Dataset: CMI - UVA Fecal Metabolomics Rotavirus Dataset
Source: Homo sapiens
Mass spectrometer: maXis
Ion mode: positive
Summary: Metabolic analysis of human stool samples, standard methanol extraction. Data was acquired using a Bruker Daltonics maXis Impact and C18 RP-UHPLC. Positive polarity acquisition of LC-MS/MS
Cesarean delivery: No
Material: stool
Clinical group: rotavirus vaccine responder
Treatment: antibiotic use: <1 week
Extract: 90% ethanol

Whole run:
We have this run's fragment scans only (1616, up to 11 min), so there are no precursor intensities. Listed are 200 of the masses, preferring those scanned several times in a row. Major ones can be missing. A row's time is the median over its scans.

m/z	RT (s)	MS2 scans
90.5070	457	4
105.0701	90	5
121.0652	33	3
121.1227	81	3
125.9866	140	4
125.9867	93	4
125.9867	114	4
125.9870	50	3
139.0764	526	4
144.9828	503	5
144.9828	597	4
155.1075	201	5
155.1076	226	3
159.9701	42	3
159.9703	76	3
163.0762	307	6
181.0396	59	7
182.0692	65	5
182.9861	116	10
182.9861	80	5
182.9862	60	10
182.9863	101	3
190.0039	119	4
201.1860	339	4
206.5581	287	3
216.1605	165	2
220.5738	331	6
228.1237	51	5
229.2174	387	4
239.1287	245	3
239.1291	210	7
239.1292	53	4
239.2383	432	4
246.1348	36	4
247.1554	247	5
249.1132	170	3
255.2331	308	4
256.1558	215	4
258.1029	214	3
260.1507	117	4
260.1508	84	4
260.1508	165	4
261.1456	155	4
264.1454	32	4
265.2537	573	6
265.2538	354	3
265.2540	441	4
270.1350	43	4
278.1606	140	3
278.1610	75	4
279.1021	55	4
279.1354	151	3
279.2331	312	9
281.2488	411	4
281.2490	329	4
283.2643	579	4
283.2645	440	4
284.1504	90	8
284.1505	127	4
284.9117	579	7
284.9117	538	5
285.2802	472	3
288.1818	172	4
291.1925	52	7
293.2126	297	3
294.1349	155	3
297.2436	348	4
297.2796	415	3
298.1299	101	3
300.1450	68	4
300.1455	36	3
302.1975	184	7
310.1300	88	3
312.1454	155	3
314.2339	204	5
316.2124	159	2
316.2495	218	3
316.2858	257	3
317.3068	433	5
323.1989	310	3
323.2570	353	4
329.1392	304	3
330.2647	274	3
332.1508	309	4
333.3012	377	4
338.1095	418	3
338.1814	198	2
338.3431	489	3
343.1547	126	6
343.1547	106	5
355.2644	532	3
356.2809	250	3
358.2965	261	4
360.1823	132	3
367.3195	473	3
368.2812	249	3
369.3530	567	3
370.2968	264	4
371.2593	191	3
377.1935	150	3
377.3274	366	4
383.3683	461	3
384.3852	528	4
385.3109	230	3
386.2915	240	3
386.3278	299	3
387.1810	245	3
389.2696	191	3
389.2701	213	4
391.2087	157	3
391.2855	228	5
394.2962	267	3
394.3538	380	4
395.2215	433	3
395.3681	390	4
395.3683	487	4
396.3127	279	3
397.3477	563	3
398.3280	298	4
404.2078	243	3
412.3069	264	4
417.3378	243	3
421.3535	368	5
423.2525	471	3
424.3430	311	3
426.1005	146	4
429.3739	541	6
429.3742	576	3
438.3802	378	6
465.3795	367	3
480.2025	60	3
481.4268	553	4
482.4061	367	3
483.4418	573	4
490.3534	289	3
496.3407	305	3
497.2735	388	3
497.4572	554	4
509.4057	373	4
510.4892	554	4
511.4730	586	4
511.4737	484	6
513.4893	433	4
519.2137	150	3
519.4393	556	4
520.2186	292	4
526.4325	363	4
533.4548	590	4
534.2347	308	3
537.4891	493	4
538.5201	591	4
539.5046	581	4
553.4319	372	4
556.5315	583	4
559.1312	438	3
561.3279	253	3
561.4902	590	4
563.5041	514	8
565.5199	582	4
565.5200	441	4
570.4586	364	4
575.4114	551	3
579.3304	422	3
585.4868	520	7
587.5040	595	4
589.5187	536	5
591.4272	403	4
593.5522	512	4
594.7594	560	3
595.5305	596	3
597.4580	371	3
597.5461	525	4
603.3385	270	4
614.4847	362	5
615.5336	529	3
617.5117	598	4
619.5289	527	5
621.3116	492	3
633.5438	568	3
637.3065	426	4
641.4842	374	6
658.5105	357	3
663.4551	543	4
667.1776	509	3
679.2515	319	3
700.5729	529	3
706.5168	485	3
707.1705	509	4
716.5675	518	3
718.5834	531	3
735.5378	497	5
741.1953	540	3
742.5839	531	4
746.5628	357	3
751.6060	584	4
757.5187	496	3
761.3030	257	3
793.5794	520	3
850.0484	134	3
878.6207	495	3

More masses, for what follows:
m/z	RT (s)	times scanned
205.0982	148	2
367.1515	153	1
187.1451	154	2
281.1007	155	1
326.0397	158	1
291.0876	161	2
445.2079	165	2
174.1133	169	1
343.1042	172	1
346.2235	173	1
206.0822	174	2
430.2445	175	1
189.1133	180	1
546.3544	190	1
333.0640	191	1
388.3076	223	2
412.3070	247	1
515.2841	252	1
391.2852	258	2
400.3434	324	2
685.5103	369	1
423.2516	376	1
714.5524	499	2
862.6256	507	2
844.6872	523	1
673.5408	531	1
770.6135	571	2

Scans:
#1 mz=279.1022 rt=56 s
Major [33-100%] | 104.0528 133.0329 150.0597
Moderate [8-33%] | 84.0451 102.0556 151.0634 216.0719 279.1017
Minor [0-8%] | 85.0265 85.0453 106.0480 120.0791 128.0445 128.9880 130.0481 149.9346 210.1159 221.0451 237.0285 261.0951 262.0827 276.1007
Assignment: C10H18N2O5S, [M+H]+: gamma-Glutamylmethionine or an isomer (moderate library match). NC(CCC(=O)NC(CCSC)C(=O)O)C(=O)O

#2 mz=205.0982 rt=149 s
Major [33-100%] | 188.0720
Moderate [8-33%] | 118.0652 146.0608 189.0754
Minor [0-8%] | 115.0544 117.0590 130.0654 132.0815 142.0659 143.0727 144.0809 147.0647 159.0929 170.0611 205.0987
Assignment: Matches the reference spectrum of Tryptophan. Formula C11H12N2O2, ion [M+H]+, structure NC(Cc1c[nH]c2ccccc12)C(=O)O. Alternative with the same formula: O=C(O)CNCc1c[nH]c2ccccc12.

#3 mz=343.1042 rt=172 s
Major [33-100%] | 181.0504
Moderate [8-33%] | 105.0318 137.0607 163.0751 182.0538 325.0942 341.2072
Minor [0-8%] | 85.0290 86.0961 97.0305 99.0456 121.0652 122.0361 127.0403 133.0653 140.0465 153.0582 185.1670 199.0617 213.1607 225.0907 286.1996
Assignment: [M+H-H2O]+ of C15H20O10; a weak lead is COc1cc(C(=O)OCC2OC(O)C(O)C(O)C2O)cc(OC)c1O or something close to it.
Possible structures for C15H20O10 [M+H-H2O]+ (probability):
0.31 COc1cc(C(=O)OCC2OC(O)C(O)C(O)C2O)cc(OC)c1O
0.09 Benzoic acid + 1O, 2MeO, O-Hex, COc1cc(C(=O)OC2OC(CO)C(O)C(O)C2O)cc(OC)c1O
0.07 Glucosyringic acid, COc1cc(C(=O)O)cc(OC)c1OC1OC(CO)C(O)C(O)C1O
0.03 COc1cc(C(=O)OC2C(O)OC(CO)C(O)C2O)cc(OC)c1O
0.50 other

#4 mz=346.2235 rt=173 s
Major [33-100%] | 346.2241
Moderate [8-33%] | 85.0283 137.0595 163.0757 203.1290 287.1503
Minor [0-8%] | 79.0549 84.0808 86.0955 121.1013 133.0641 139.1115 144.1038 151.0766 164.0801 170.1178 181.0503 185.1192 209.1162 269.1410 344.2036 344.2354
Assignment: CAR 10:1;O2, C17H31NO6, [M+H]+; acylcarnitine by its class-specific fragments. Only the carbons, unsaturation and extra oxygens of the chain are known.

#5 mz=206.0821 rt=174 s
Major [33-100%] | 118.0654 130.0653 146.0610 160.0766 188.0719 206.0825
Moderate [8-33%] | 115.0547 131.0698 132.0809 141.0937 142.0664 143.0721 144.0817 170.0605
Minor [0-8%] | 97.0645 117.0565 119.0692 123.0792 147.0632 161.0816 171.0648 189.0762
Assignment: Putatively Indolelactic acid (C11H11NO3, [M+H]+): O=C(O)C(O)Cc1c[nH]c2ccccc12 No standard was run, so an isomer is possible.

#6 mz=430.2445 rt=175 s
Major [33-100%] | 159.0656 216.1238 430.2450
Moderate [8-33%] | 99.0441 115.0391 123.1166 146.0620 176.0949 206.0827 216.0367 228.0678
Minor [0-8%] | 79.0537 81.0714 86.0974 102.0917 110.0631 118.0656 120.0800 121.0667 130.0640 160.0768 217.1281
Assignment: [M+H]+ of C21H35NO8, probably COC(=O)CCC(=O)OCCN1C(C)(C)CC(OC(=O)CCC(=O)OC)CC1(C)C.
Possible structures for C21H35NO8 [M+H]+ (probability):
0.73 COC(=O)CCC(=O)OCCN1C(C)(C)CC(OC(=O)CCC(=O)OC)CC1(C)C
0.27 other

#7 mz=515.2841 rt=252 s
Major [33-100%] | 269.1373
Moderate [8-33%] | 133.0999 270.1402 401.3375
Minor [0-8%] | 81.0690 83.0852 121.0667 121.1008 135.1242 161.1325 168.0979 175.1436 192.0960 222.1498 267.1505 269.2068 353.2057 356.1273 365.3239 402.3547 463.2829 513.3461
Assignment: Tentatively dibutyl (s)-malate, CCCCOC(=O)CC(O)C(=O)OCCCC (C12H22O5, [2M+Na]+). Another ion of the same compound would help confirm this.

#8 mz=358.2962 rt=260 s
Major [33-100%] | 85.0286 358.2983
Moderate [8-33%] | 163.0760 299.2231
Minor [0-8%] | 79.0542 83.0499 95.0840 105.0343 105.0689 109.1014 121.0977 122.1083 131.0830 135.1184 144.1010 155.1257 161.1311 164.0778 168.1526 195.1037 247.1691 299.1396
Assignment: [M+H]+ of CAR 13:0, C20H39NO4 (rule-based lipid annotation).

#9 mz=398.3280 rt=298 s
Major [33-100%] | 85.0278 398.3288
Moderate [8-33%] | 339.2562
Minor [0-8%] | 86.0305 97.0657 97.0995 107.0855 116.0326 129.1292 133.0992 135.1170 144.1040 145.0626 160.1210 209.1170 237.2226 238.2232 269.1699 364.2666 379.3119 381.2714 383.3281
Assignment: acylcarnitine; CAR 16:1; C23H43NO4; [M+H]+.

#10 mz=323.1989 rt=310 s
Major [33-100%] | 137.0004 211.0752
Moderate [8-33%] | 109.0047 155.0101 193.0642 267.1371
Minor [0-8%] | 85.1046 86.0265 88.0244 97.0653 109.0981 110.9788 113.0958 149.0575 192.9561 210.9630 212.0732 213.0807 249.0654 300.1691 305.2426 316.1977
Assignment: [M+H]+ of C15H31O5P, probably butyl 3-dibutoxyphosphorylpropanoate, CCCCOC(=O)CCP(=O)(OCCCC)OCCCC.
Possible structures for C15H31O5P [M+H]+ (probability):
0.71 butyl 3-dibutoxyphosphorylpropanoate, CCCCOC(=O)CCP(=O)(OCCCC)OCCCC
0.29 other

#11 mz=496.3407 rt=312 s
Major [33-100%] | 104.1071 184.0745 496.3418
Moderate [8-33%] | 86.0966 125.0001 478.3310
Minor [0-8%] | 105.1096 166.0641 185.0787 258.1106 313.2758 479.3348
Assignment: Lipid: LPC 16:0 (C24H50NO7P, [M+H]+).

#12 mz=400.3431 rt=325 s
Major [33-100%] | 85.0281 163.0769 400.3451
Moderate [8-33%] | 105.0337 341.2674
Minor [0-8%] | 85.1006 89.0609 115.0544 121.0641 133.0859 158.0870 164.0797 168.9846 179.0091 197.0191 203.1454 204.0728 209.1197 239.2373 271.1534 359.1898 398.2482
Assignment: acylcarnitine; CAR 16:0; C23H45NO4; [M+H]+. The spectrum gives chain length, not branching or attachment site.

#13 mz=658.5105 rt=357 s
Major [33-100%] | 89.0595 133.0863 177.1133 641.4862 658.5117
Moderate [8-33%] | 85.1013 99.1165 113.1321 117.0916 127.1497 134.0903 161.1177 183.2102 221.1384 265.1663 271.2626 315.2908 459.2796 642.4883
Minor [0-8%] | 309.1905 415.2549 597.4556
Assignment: [M+NH4]+ of C33H68O11; a weak lead is C13-Alcohol-10-ethoxylate, CCCCCCCCCCCCCOCCOCCOCCOCCOCCOCCOCCOCCOCCOCCO or something close to it.
Possible structures for C33H68O11 [M+NH4]+ (probability):
0.40 C13-Alcohol-10-ethoxylate, CCCCCCCCCCCCCOCCOCCOCCOCCOCCOCCOCCOCCOCCOCCO
0.07 CC(C)CCCCCCCCCCOCCOCCOCCOCCOCCOCCOCCOCCOCCOCCO
0.53 other

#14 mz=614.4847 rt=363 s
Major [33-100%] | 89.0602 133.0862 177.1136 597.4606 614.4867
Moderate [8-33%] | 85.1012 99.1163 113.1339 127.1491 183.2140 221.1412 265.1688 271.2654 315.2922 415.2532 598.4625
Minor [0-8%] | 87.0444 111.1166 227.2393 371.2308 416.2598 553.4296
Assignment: [M+NH4]+ of C31H64O10; a weak lead is CCCCCCCCCCCCCOCCOCCOCCOCCOCCOCCOCCOCCOCCO or something close to it. Class: Organooxygen compounds.
Possible structures for C31H64O10 [M+NH4]+ (probability):
0.37 CCCCCCCCCCCCCOCCOCCOCCOCCOCCOCCOCCOCCOCCO
0.06 CC(C)CCCCCCCCCCOCCOCCOCCOCCOCCOCCOCCOCCOCCO
0.04 CCCCCCCCCCC(C)COCCOCCOCCOCCOCCOCCOCCOCCOCCO
0.53 other

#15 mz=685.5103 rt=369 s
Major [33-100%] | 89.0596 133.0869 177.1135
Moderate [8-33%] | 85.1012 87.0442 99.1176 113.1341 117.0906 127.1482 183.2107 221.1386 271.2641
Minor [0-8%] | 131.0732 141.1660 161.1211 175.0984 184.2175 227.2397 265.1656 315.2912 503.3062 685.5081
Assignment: [M+H]+ of C35H72O12; a weak lead is CCCCCCCCCCCCCOCCOCCOCCOCCOCCOCCOCCOCCOCCOCCOCCO or something close to it.
Possible structures for C35H72O12 [M+H]+ (probability):
0.37 CCCCCCCCCCCCCOCCOCCOCCOCCOCCOCCOCCOCCOCCOCCOCCO
0.04 CC(C)CCCCCCCCCCOCCOCCOCCOCCOCCOCCOCCOCCOCCOCCOCCO
0.59 other

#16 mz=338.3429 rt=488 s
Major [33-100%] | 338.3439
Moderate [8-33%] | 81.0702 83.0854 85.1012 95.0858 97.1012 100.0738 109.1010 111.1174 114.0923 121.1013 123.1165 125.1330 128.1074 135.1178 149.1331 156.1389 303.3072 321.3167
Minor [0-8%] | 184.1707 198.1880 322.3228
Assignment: Lipid FA 22:1 amide (C22H43NO, [M+H]+), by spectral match. Double-bond position and branching are not determined.

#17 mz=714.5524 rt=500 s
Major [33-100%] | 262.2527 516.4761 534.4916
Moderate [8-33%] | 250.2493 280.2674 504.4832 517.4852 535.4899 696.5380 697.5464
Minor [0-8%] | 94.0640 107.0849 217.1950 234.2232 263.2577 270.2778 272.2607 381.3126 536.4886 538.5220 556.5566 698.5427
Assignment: A weak lead: HexCer 34:2;O3, C40H75NO9, [M+H]+.

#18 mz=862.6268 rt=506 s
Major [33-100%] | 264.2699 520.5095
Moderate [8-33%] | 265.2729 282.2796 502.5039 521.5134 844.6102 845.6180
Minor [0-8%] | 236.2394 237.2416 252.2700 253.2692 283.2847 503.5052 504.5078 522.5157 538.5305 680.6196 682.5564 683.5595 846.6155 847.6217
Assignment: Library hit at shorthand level: Hex2Cer 18:1;O2/16:0 | C46H87NO13 | [M+H]+.

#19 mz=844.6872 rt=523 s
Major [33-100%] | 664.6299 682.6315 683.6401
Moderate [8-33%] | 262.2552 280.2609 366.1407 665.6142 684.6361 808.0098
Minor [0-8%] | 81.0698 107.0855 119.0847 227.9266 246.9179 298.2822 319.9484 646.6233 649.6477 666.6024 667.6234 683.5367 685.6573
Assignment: Probably HexCer 42:1;O4, C48H93NO10, as [M+H]+.

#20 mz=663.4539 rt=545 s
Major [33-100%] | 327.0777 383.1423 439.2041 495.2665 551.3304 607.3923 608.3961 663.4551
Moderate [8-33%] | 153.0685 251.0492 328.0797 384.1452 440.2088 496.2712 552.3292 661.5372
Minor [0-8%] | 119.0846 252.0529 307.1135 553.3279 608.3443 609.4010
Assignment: Formula C42H63O4P, ion [M+H]+. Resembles Tris(2,4-di-tert-butylphenyl)phosphate (CC(C)(C)c1ccc(OP(=O)(Oc2ccc(C(C)(C)C)cc2C(C)(C)C)Oc2ccc(C(C)(C)C)cc2C(C)(C)C)c(C(C)(C)C)c1) but not peak for peak; possibly an isomer.

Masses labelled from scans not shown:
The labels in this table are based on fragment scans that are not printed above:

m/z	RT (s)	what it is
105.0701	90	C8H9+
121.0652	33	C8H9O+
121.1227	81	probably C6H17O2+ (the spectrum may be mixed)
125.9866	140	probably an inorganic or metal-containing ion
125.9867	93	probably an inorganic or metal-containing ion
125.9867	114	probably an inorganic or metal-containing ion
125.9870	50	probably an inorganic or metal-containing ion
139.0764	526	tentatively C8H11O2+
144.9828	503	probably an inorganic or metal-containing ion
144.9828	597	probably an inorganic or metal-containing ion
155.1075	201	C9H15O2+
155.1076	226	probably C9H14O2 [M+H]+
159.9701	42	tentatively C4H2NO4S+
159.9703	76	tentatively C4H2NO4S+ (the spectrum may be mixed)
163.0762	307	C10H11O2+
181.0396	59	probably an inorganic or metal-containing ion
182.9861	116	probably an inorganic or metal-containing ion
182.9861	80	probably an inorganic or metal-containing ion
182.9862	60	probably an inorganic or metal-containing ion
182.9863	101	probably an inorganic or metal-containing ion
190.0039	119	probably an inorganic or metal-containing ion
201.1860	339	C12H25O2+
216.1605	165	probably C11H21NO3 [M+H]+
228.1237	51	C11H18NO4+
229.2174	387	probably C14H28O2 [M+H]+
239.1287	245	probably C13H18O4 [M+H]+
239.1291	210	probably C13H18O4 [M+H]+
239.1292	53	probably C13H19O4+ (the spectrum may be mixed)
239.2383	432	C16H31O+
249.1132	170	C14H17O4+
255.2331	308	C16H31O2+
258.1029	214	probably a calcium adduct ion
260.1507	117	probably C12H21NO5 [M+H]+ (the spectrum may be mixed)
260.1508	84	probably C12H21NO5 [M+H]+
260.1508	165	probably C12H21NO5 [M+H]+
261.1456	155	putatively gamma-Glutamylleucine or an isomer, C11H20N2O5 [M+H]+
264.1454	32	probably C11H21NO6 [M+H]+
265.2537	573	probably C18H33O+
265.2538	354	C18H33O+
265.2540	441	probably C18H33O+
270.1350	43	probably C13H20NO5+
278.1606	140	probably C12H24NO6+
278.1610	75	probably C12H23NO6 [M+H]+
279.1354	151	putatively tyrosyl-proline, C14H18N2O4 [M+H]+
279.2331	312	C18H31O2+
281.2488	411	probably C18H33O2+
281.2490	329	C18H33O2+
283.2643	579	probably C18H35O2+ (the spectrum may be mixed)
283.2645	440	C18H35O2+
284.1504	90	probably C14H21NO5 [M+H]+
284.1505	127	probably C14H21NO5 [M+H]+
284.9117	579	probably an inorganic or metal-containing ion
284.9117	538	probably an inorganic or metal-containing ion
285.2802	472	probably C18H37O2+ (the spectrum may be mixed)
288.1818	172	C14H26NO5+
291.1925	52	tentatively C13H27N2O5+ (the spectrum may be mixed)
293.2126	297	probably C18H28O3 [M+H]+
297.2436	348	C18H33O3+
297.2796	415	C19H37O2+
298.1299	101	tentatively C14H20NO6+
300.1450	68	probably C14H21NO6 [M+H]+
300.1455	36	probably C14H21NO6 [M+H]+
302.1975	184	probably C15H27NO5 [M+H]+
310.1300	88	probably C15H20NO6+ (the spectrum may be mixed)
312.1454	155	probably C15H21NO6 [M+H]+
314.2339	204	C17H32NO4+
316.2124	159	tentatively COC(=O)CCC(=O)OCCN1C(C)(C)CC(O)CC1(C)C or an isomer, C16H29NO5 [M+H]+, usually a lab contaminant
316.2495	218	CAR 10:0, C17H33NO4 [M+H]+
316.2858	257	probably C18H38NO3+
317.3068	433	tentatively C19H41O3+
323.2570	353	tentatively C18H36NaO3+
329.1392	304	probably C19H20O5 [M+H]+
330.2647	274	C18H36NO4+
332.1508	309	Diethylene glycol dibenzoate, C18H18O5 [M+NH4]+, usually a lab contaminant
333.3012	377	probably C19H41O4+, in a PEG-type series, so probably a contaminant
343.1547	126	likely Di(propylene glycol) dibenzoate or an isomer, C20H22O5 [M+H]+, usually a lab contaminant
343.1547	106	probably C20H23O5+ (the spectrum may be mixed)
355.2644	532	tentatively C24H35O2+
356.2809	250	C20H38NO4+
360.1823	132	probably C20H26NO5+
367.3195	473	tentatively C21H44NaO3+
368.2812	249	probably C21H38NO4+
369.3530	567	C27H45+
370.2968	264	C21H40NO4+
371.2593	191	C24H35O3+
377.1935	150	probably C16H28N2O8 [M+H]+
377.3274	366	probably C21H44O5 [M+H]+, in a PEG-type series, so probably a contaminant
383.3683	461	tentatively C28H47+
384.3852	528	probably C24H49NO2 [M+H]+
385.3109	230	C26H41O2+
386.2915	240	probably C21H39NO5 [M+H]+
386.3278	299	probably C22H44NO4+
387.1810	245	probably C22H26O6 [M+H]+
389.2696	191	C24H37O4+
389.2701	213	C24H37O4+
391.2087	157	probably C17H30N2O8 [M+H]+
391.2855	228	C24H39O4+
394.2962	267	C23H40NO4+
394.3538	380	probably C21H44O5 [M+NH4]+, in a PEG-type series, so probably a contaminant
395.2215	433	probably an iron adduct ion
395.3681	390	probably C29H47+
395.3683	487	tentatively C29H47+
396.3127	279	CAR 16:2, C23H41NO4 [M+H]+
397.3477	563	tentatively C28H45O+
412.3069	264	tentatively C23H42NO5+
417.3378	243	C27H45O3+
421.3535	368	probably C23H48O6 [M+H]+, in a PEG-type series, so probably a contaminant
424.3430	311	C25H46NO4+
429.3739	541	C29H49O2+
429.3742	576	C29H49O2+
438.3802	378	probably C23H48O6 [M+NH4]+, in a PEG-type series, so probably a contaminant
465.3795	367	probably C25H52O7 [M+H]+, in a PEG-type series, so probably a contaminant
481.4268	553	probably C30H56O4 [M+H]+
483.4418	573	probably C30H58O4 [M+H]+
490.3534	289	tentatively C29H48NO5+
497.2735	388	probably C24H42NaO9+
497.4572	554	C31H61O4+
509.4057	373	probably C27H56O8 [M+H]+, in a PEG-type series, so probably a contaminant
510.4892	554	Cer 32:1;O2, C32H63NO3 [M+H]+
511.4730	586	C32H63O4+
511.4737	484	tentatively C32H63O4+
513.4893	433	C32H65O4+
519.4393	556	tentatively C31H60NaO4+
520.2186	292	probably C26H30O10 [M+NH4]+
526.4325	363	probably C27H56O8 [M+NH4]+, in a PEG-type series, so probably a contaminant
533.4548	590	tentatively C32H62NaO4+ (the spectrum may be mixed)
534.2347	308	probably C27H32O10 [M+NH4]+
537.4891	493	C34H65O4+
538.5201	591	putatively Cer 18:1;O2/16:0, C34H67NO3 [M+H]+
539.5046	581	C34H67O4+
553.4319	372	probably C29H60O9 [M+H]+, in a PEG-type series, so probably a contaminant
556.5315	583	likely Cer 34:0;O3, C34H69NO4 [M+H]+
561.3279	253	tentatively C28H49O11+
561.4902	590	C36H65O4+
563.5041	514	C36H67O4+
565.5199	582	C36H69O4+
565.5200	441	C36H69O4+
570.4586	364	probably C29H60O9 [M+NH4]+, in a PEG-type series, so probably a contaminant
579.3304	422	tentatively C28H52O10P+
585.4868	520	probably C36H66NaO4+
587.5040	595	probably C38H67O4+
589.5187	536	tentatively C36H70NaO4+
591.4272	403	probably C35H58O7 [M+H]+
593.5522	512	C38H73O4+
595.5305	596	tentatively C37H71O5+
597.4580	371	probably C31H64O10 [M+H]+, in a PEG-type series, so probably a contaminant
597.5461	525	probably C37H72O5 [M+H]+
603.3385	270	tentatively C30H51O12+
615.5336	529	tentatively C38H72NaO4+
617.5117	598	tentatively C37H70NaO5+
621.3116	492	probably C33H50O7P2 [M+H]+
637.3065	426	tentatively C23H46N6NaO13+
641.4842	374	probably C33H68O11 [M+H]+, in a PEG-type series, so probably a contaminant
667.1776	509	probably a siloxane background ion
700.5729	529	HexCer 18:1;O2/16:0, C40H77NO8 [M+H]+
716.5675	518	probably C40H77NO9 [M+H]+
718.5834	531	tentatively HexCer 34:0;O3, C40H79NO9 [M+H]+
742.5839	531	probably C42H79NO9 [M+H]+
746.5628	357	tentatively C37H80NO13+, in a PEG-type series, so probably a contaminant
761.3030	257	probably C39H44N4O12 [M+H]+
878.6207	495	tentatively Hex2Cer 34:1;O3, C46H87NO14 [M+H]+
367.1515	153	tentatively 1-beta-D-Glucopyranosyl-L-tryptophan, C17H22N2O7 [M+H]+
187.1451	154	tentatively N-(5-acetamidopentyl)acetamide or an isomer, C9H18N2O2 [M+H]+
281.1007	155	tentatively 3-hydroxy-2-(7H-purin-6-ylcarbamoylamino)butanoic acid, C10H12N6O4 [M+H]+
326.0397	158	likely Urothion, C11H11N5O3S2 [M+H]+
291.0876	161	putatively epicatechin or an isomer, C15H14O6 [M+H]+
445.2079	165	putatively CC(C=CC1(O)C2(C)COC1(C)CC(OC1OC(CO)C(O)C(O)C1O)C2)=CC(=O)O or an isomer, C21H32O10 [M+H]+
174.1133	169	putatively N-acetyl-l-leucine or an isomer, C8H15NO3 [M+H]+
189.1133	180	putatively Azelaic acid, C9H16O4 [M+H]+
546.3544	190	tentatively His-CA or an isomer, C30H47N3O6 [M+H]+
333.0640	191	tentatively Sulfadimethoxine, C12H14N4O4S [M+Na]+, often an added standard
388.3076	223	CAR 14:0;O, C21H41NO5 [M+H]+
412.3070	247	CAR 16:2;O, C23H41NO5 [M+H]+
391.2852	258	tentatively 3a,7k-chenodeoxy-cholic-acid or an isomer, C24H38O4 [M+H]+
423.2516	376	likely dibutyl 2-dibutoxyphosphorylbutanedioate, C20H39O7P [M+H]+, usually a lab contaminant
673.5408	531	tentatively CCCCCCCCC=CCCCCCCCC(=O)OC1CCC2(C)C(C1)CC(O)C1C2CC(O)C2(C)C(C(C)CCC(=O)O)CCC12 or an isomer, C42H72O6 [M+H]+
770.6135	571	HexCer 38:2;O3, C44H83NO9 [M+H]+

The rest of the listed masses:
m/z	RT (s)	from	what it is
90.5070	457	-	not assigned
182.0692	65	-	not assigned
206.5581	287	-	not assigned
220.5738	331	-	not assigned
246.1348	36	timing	probably [M+H-H2O]+ of the molecule that gives 264.1454 (C11H21NO6)
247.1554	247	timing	probably [M+H]+ of the molecule that gives 515.2841 (tentatively dibutyl (s)-malate), usually a lab contaminant
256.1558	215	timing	probably [M+NH4]+ of the molecule that gives 239.1291 (C13H18O4)
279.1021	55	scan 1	tentatively gamma-Glutamylmethionine or an isomer, C10H18N2O5S [M+H]+
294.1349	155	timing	probably [M+H-H2O]+ of the molecule that gives 312.1454 (C15H21NO6)
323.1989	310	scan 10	likely butyl 3-dibutoxyphosphorylpropanoate, C15H31O5P [M+H]+, usually a lab contaminant
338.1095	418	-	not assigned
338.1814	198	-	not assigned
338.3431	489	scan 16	putatively FA 22:1 amide, C22H43NO [M+H]+, usually a lab contaminant
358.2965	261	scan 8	CAR 13:0, C20H39NO4 [M+H]+
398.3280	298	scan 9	CAR 16:1, C23H43NO4 [M+H]+
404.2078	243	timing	probably [M+NH4]+ of the molecule that gives 387.1810 (C22H26O6)
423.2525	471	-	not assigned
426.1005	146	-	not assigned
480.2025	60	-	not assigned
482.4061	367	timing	probably [M+NH4]+ of the molecule that gives 465.3795 (C25H52O7), in a PEG-type series, so probably a contaminant
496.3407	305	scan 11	LPC 16:0, C24H50NO7P [M+H]+
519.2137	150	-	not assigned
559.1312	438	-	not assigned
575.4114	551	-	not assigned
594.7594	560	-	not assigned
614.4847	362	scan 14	tentatively CCCCCCCCCCCCCOCCOCCOCCOCCOCCOCCOCCOCCOCCO or an isomer, C31H64O10 [M+NH4]+, usually a lab contaminant
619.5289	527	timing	probably [M+Na]+ of the molecule that gives 597.5461 (C37H72O5)
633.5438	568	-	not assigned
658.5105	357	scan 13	tentatively C13-Alcohol-10-ethoxylate or an isomer, C33H68O11 [M+NH4]+, usually a lab contaminant
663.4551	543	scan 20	tentatively Tris(2,4-di-tert-butylphenyl)phosphate or an isomer, C42H63O4P [M+H]+, usually a lab contaminant
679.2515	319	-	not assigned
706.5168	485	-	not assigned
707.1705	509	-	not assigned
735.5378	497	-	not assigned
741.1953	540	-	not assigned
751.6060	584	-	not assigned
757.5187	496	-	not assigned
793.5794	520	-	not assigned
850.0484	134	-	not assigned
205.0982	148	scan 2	putatively Tryptophan or an isomer, C11H12N2O2 [M+H]+
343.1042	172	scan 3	tentatively COc1cc(C(=O)OCC2OC(O)C(O)C(O)C2O)cc(OC)c1O or an isomer, C15H20O10 [M+H-H2O]+
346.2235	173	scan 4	CAR 10:1;O2, C17H31NO6 [M+H]+
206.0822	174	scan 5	putatively Indolelactic acid, C11H11NO3 [M+H]+
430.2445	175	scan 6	likely COC(=O)CCC(=O)OCCN1C(C)(C)CC(OC(=O)CCC(=O)OC)CC1(C)C, C21H35NO8 [M+H]+, usually a lab contaminant
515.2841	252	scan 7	tentatively dibutyl (s)-malate, C12H22O5 [2M+Na]+, usually a lab contaminant
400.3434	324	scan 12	CAR 16:0, C23H45NO4 [M+H]+
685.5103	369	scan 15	tentatively CCCCCCCCCCCCCOCCOCCOCCOCCOCCOCCOCCOCCOCCOCCOCCO or an isomer, C35H72O12 [M+H]+, usually a lab contaminant
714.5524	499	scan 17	tentatively HexCer 34:2;O3, C40H75NO9 [M+H]+
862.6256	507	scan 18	putatively Hex2Cer 18:1;O2/16:0, C46H87NO13 [M+H]+
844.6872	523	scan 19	likely HexCer 42:1;O4, C48H93NO10 [M+H]+

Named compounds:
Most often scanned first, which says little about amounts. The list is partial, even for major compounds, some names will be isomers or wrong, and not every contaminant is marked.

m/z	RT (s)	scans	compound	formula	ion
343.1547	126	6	likely Di(propylene glycol) dibenzoate or an isomer, usually a lab contaminant	C20H22O5	[M+H]+
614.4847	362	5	tentatively CCCCCCCCCCCCCOCCOCCOCCOCCOCCOCCOCCOCCOCCO or an isomer, usually a lab contaminant	C31H64O10	[M+NH4]+
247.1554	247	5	tentatively dibutyl (s)-malate, usually a lab contaminant	C12H22O5	probably [M+H]+
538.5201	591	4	putatively Cer 18:1;O2/16:0	C34H67NO3	[M+H]+
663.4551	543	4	tentatively Tris(2,4-di-tert-butylphenyl)phosphate or an isomer, usually a lab contaminant	C42H63O4P	[M+H]+
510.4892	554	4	Cer 32:1;O2	C32H63NO3	[M+H]+
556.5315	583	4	likely Cer 34:0;O3	C34H69NO4	[M+H]+
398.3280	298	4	CAR 16:1	C23H43NO4	[M+H]+
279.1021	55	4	tentatively gamma-Glutamylmethionine or an isomer	C10H18N2O5S	[M+H]+
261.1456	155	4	putatively gamma-Glutamylleucine or an isomer	C11H20N2O5	[M+H]+
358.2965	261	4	CAR 13:0	C20H39NO4	[M+H]+
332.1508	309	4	Diethylene glycol dibenzoate, usually a lab contaminant	C18H18O5	[M+NH4]+
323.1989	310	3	likely butyl 3-dibutoxyphosphorylpropanoate, usually a lab contaminant	C15H31O5P	[M+H]+
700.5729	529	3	HexCer 18:1;O2/16:0	C40H77NO8	[M+H]+
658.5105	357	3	tentatively C13-Alcohol-10-ethoxylate or an isomer, usually a lab contaminant	C33H68O11	[M+NH4]+
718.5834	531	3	tentatively HexCer 34:0;O3	C40H79NO9	[M+H]+
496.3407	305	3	LPC 16:0	C24H50NO7P	[M+H]+
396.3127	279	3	CAR 16:2	C23H41NO4	[M+H]+
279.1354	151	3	putatively tyrosyl-proline	C14H18N2O4	[M+H]+
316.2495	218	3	CAR 10:0	C17H33NO4	[M+H]+
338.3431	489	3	putatively FA 22:1 amide, usually a lab contaminant	C22H43NO	[M+H]+
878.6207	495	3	tentatively Hex2Cer 34:1;O3	C46H87NO14	[M+H]+
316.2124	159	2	tentatively COC(=O)CCC(=O)OCCN1C(C)(C)CC(O)CC1(C)C or an isomer, usually a lab contaminant	C16H29NO5	[M+H]+
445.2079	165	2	putatively CC(C=CC1(O)C2(C)COC1(C)CC(OC1OC(CO)C(O)C(O)C1O)C2)=CC(=O)O or an isomer	C21H32O10	[M+H]+
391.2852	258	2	tentatively 3a,7k-chenodeoxy-cholic-acid or an isomer	C24H38O4	[M+H]+
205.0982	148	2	putatively Tryptophan or an isomer	C11H12N2O2	[M+H]+
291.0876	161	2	putatively epicatechin or an isomer	C15H14O6	[M+H]+
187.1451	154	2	tentatively N-(5-acetamidopentyl)acetamide or an isomer	C9H18N2O2	[M+H]+
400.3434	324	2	CAR 16:0	C23H45NO4	[M+H]+
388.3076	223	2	CAR 14:0;O	C21H41NO5	[M+H]+
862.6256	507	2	putatively Hex2Cer 18:1;O2/16:0	C46H87NO13	[M+H]+
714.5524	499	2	tentatively HexCer 34:2;O3	C40H75NO9	[M+H]+
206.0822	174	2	putatively Indolelactic acid	C11H11NO3	[M+H]+
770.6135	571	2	HexCer 38:2;O3	C44H83NO9	[M+H]+
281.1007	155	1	tentatively 3-hydroxy-2-(7H-purin-6-ylcarbamoylamino)butanoic acid	C10H12N6O4	[M+H]+
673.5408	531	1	tentatively CCCCCCCCC=CCCCCCCCC(=O)OC1CCC2(C)C(C1)CC(O)C1C2CC(O)C2(C)C(C(C)CCC(=O)O)CCC12 or an isomer	C42H72O6	[M+H]+
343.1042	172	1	tentatively COc1cc(C(=O)OCC2OC(O)C(O)C(O)C2O)cc(OC)c1O or an isomer	C15H20O10	[M+H-H2O]+
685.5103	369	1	tentatively CCCCCCCCCCCCCOCCOCCOCCOCCOCCOCCOCCOCCOCCOCCOCCO or an isomer, usually a lab contaminant	C35H72O12	[M+H]+
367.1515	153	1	tentatively 1-beta-D-Glucopyranosyl-L-tryptophan	C17H22N2O7	[M+H]+
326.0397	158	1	likely Urothion	C11H11N5O3S2	[M+H]+
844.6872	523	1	likely HexCer 42:1;O4	C48H93NO10	[M+H]+
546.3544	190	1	tentatively His-CA or an isomer	C30H47N3O6	[M+H]+
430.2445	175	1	likely COC(=O)CCC(=O)OCCN1C(C)(C)CC(OC(=O)CCC(=O)OC)CC1(C)C, usually a lab contaminant	C21H35NO8	[M+H]+
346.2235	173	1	CAR 10:1;O2	C17H31NO6	[M+H]+
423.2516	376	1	likely dibutyl 2-dibutoxyphosphorylbutanedioate, usually a lab contaminant	C20H39O7P	[M+H]+
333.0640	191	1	tentatively Sulfadimethoxine, often an added standard	C12H14N4O4S	[M+Na]+
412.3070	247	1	CAR 16:2;O	C23H41NO5	[M+H]+
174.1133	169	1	putatively N-acetyl-l-leucine or an isomer	C8H15NO3	[M+H]+
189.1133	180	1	putatively Azelaic acid	C9H16O4	[M+H]+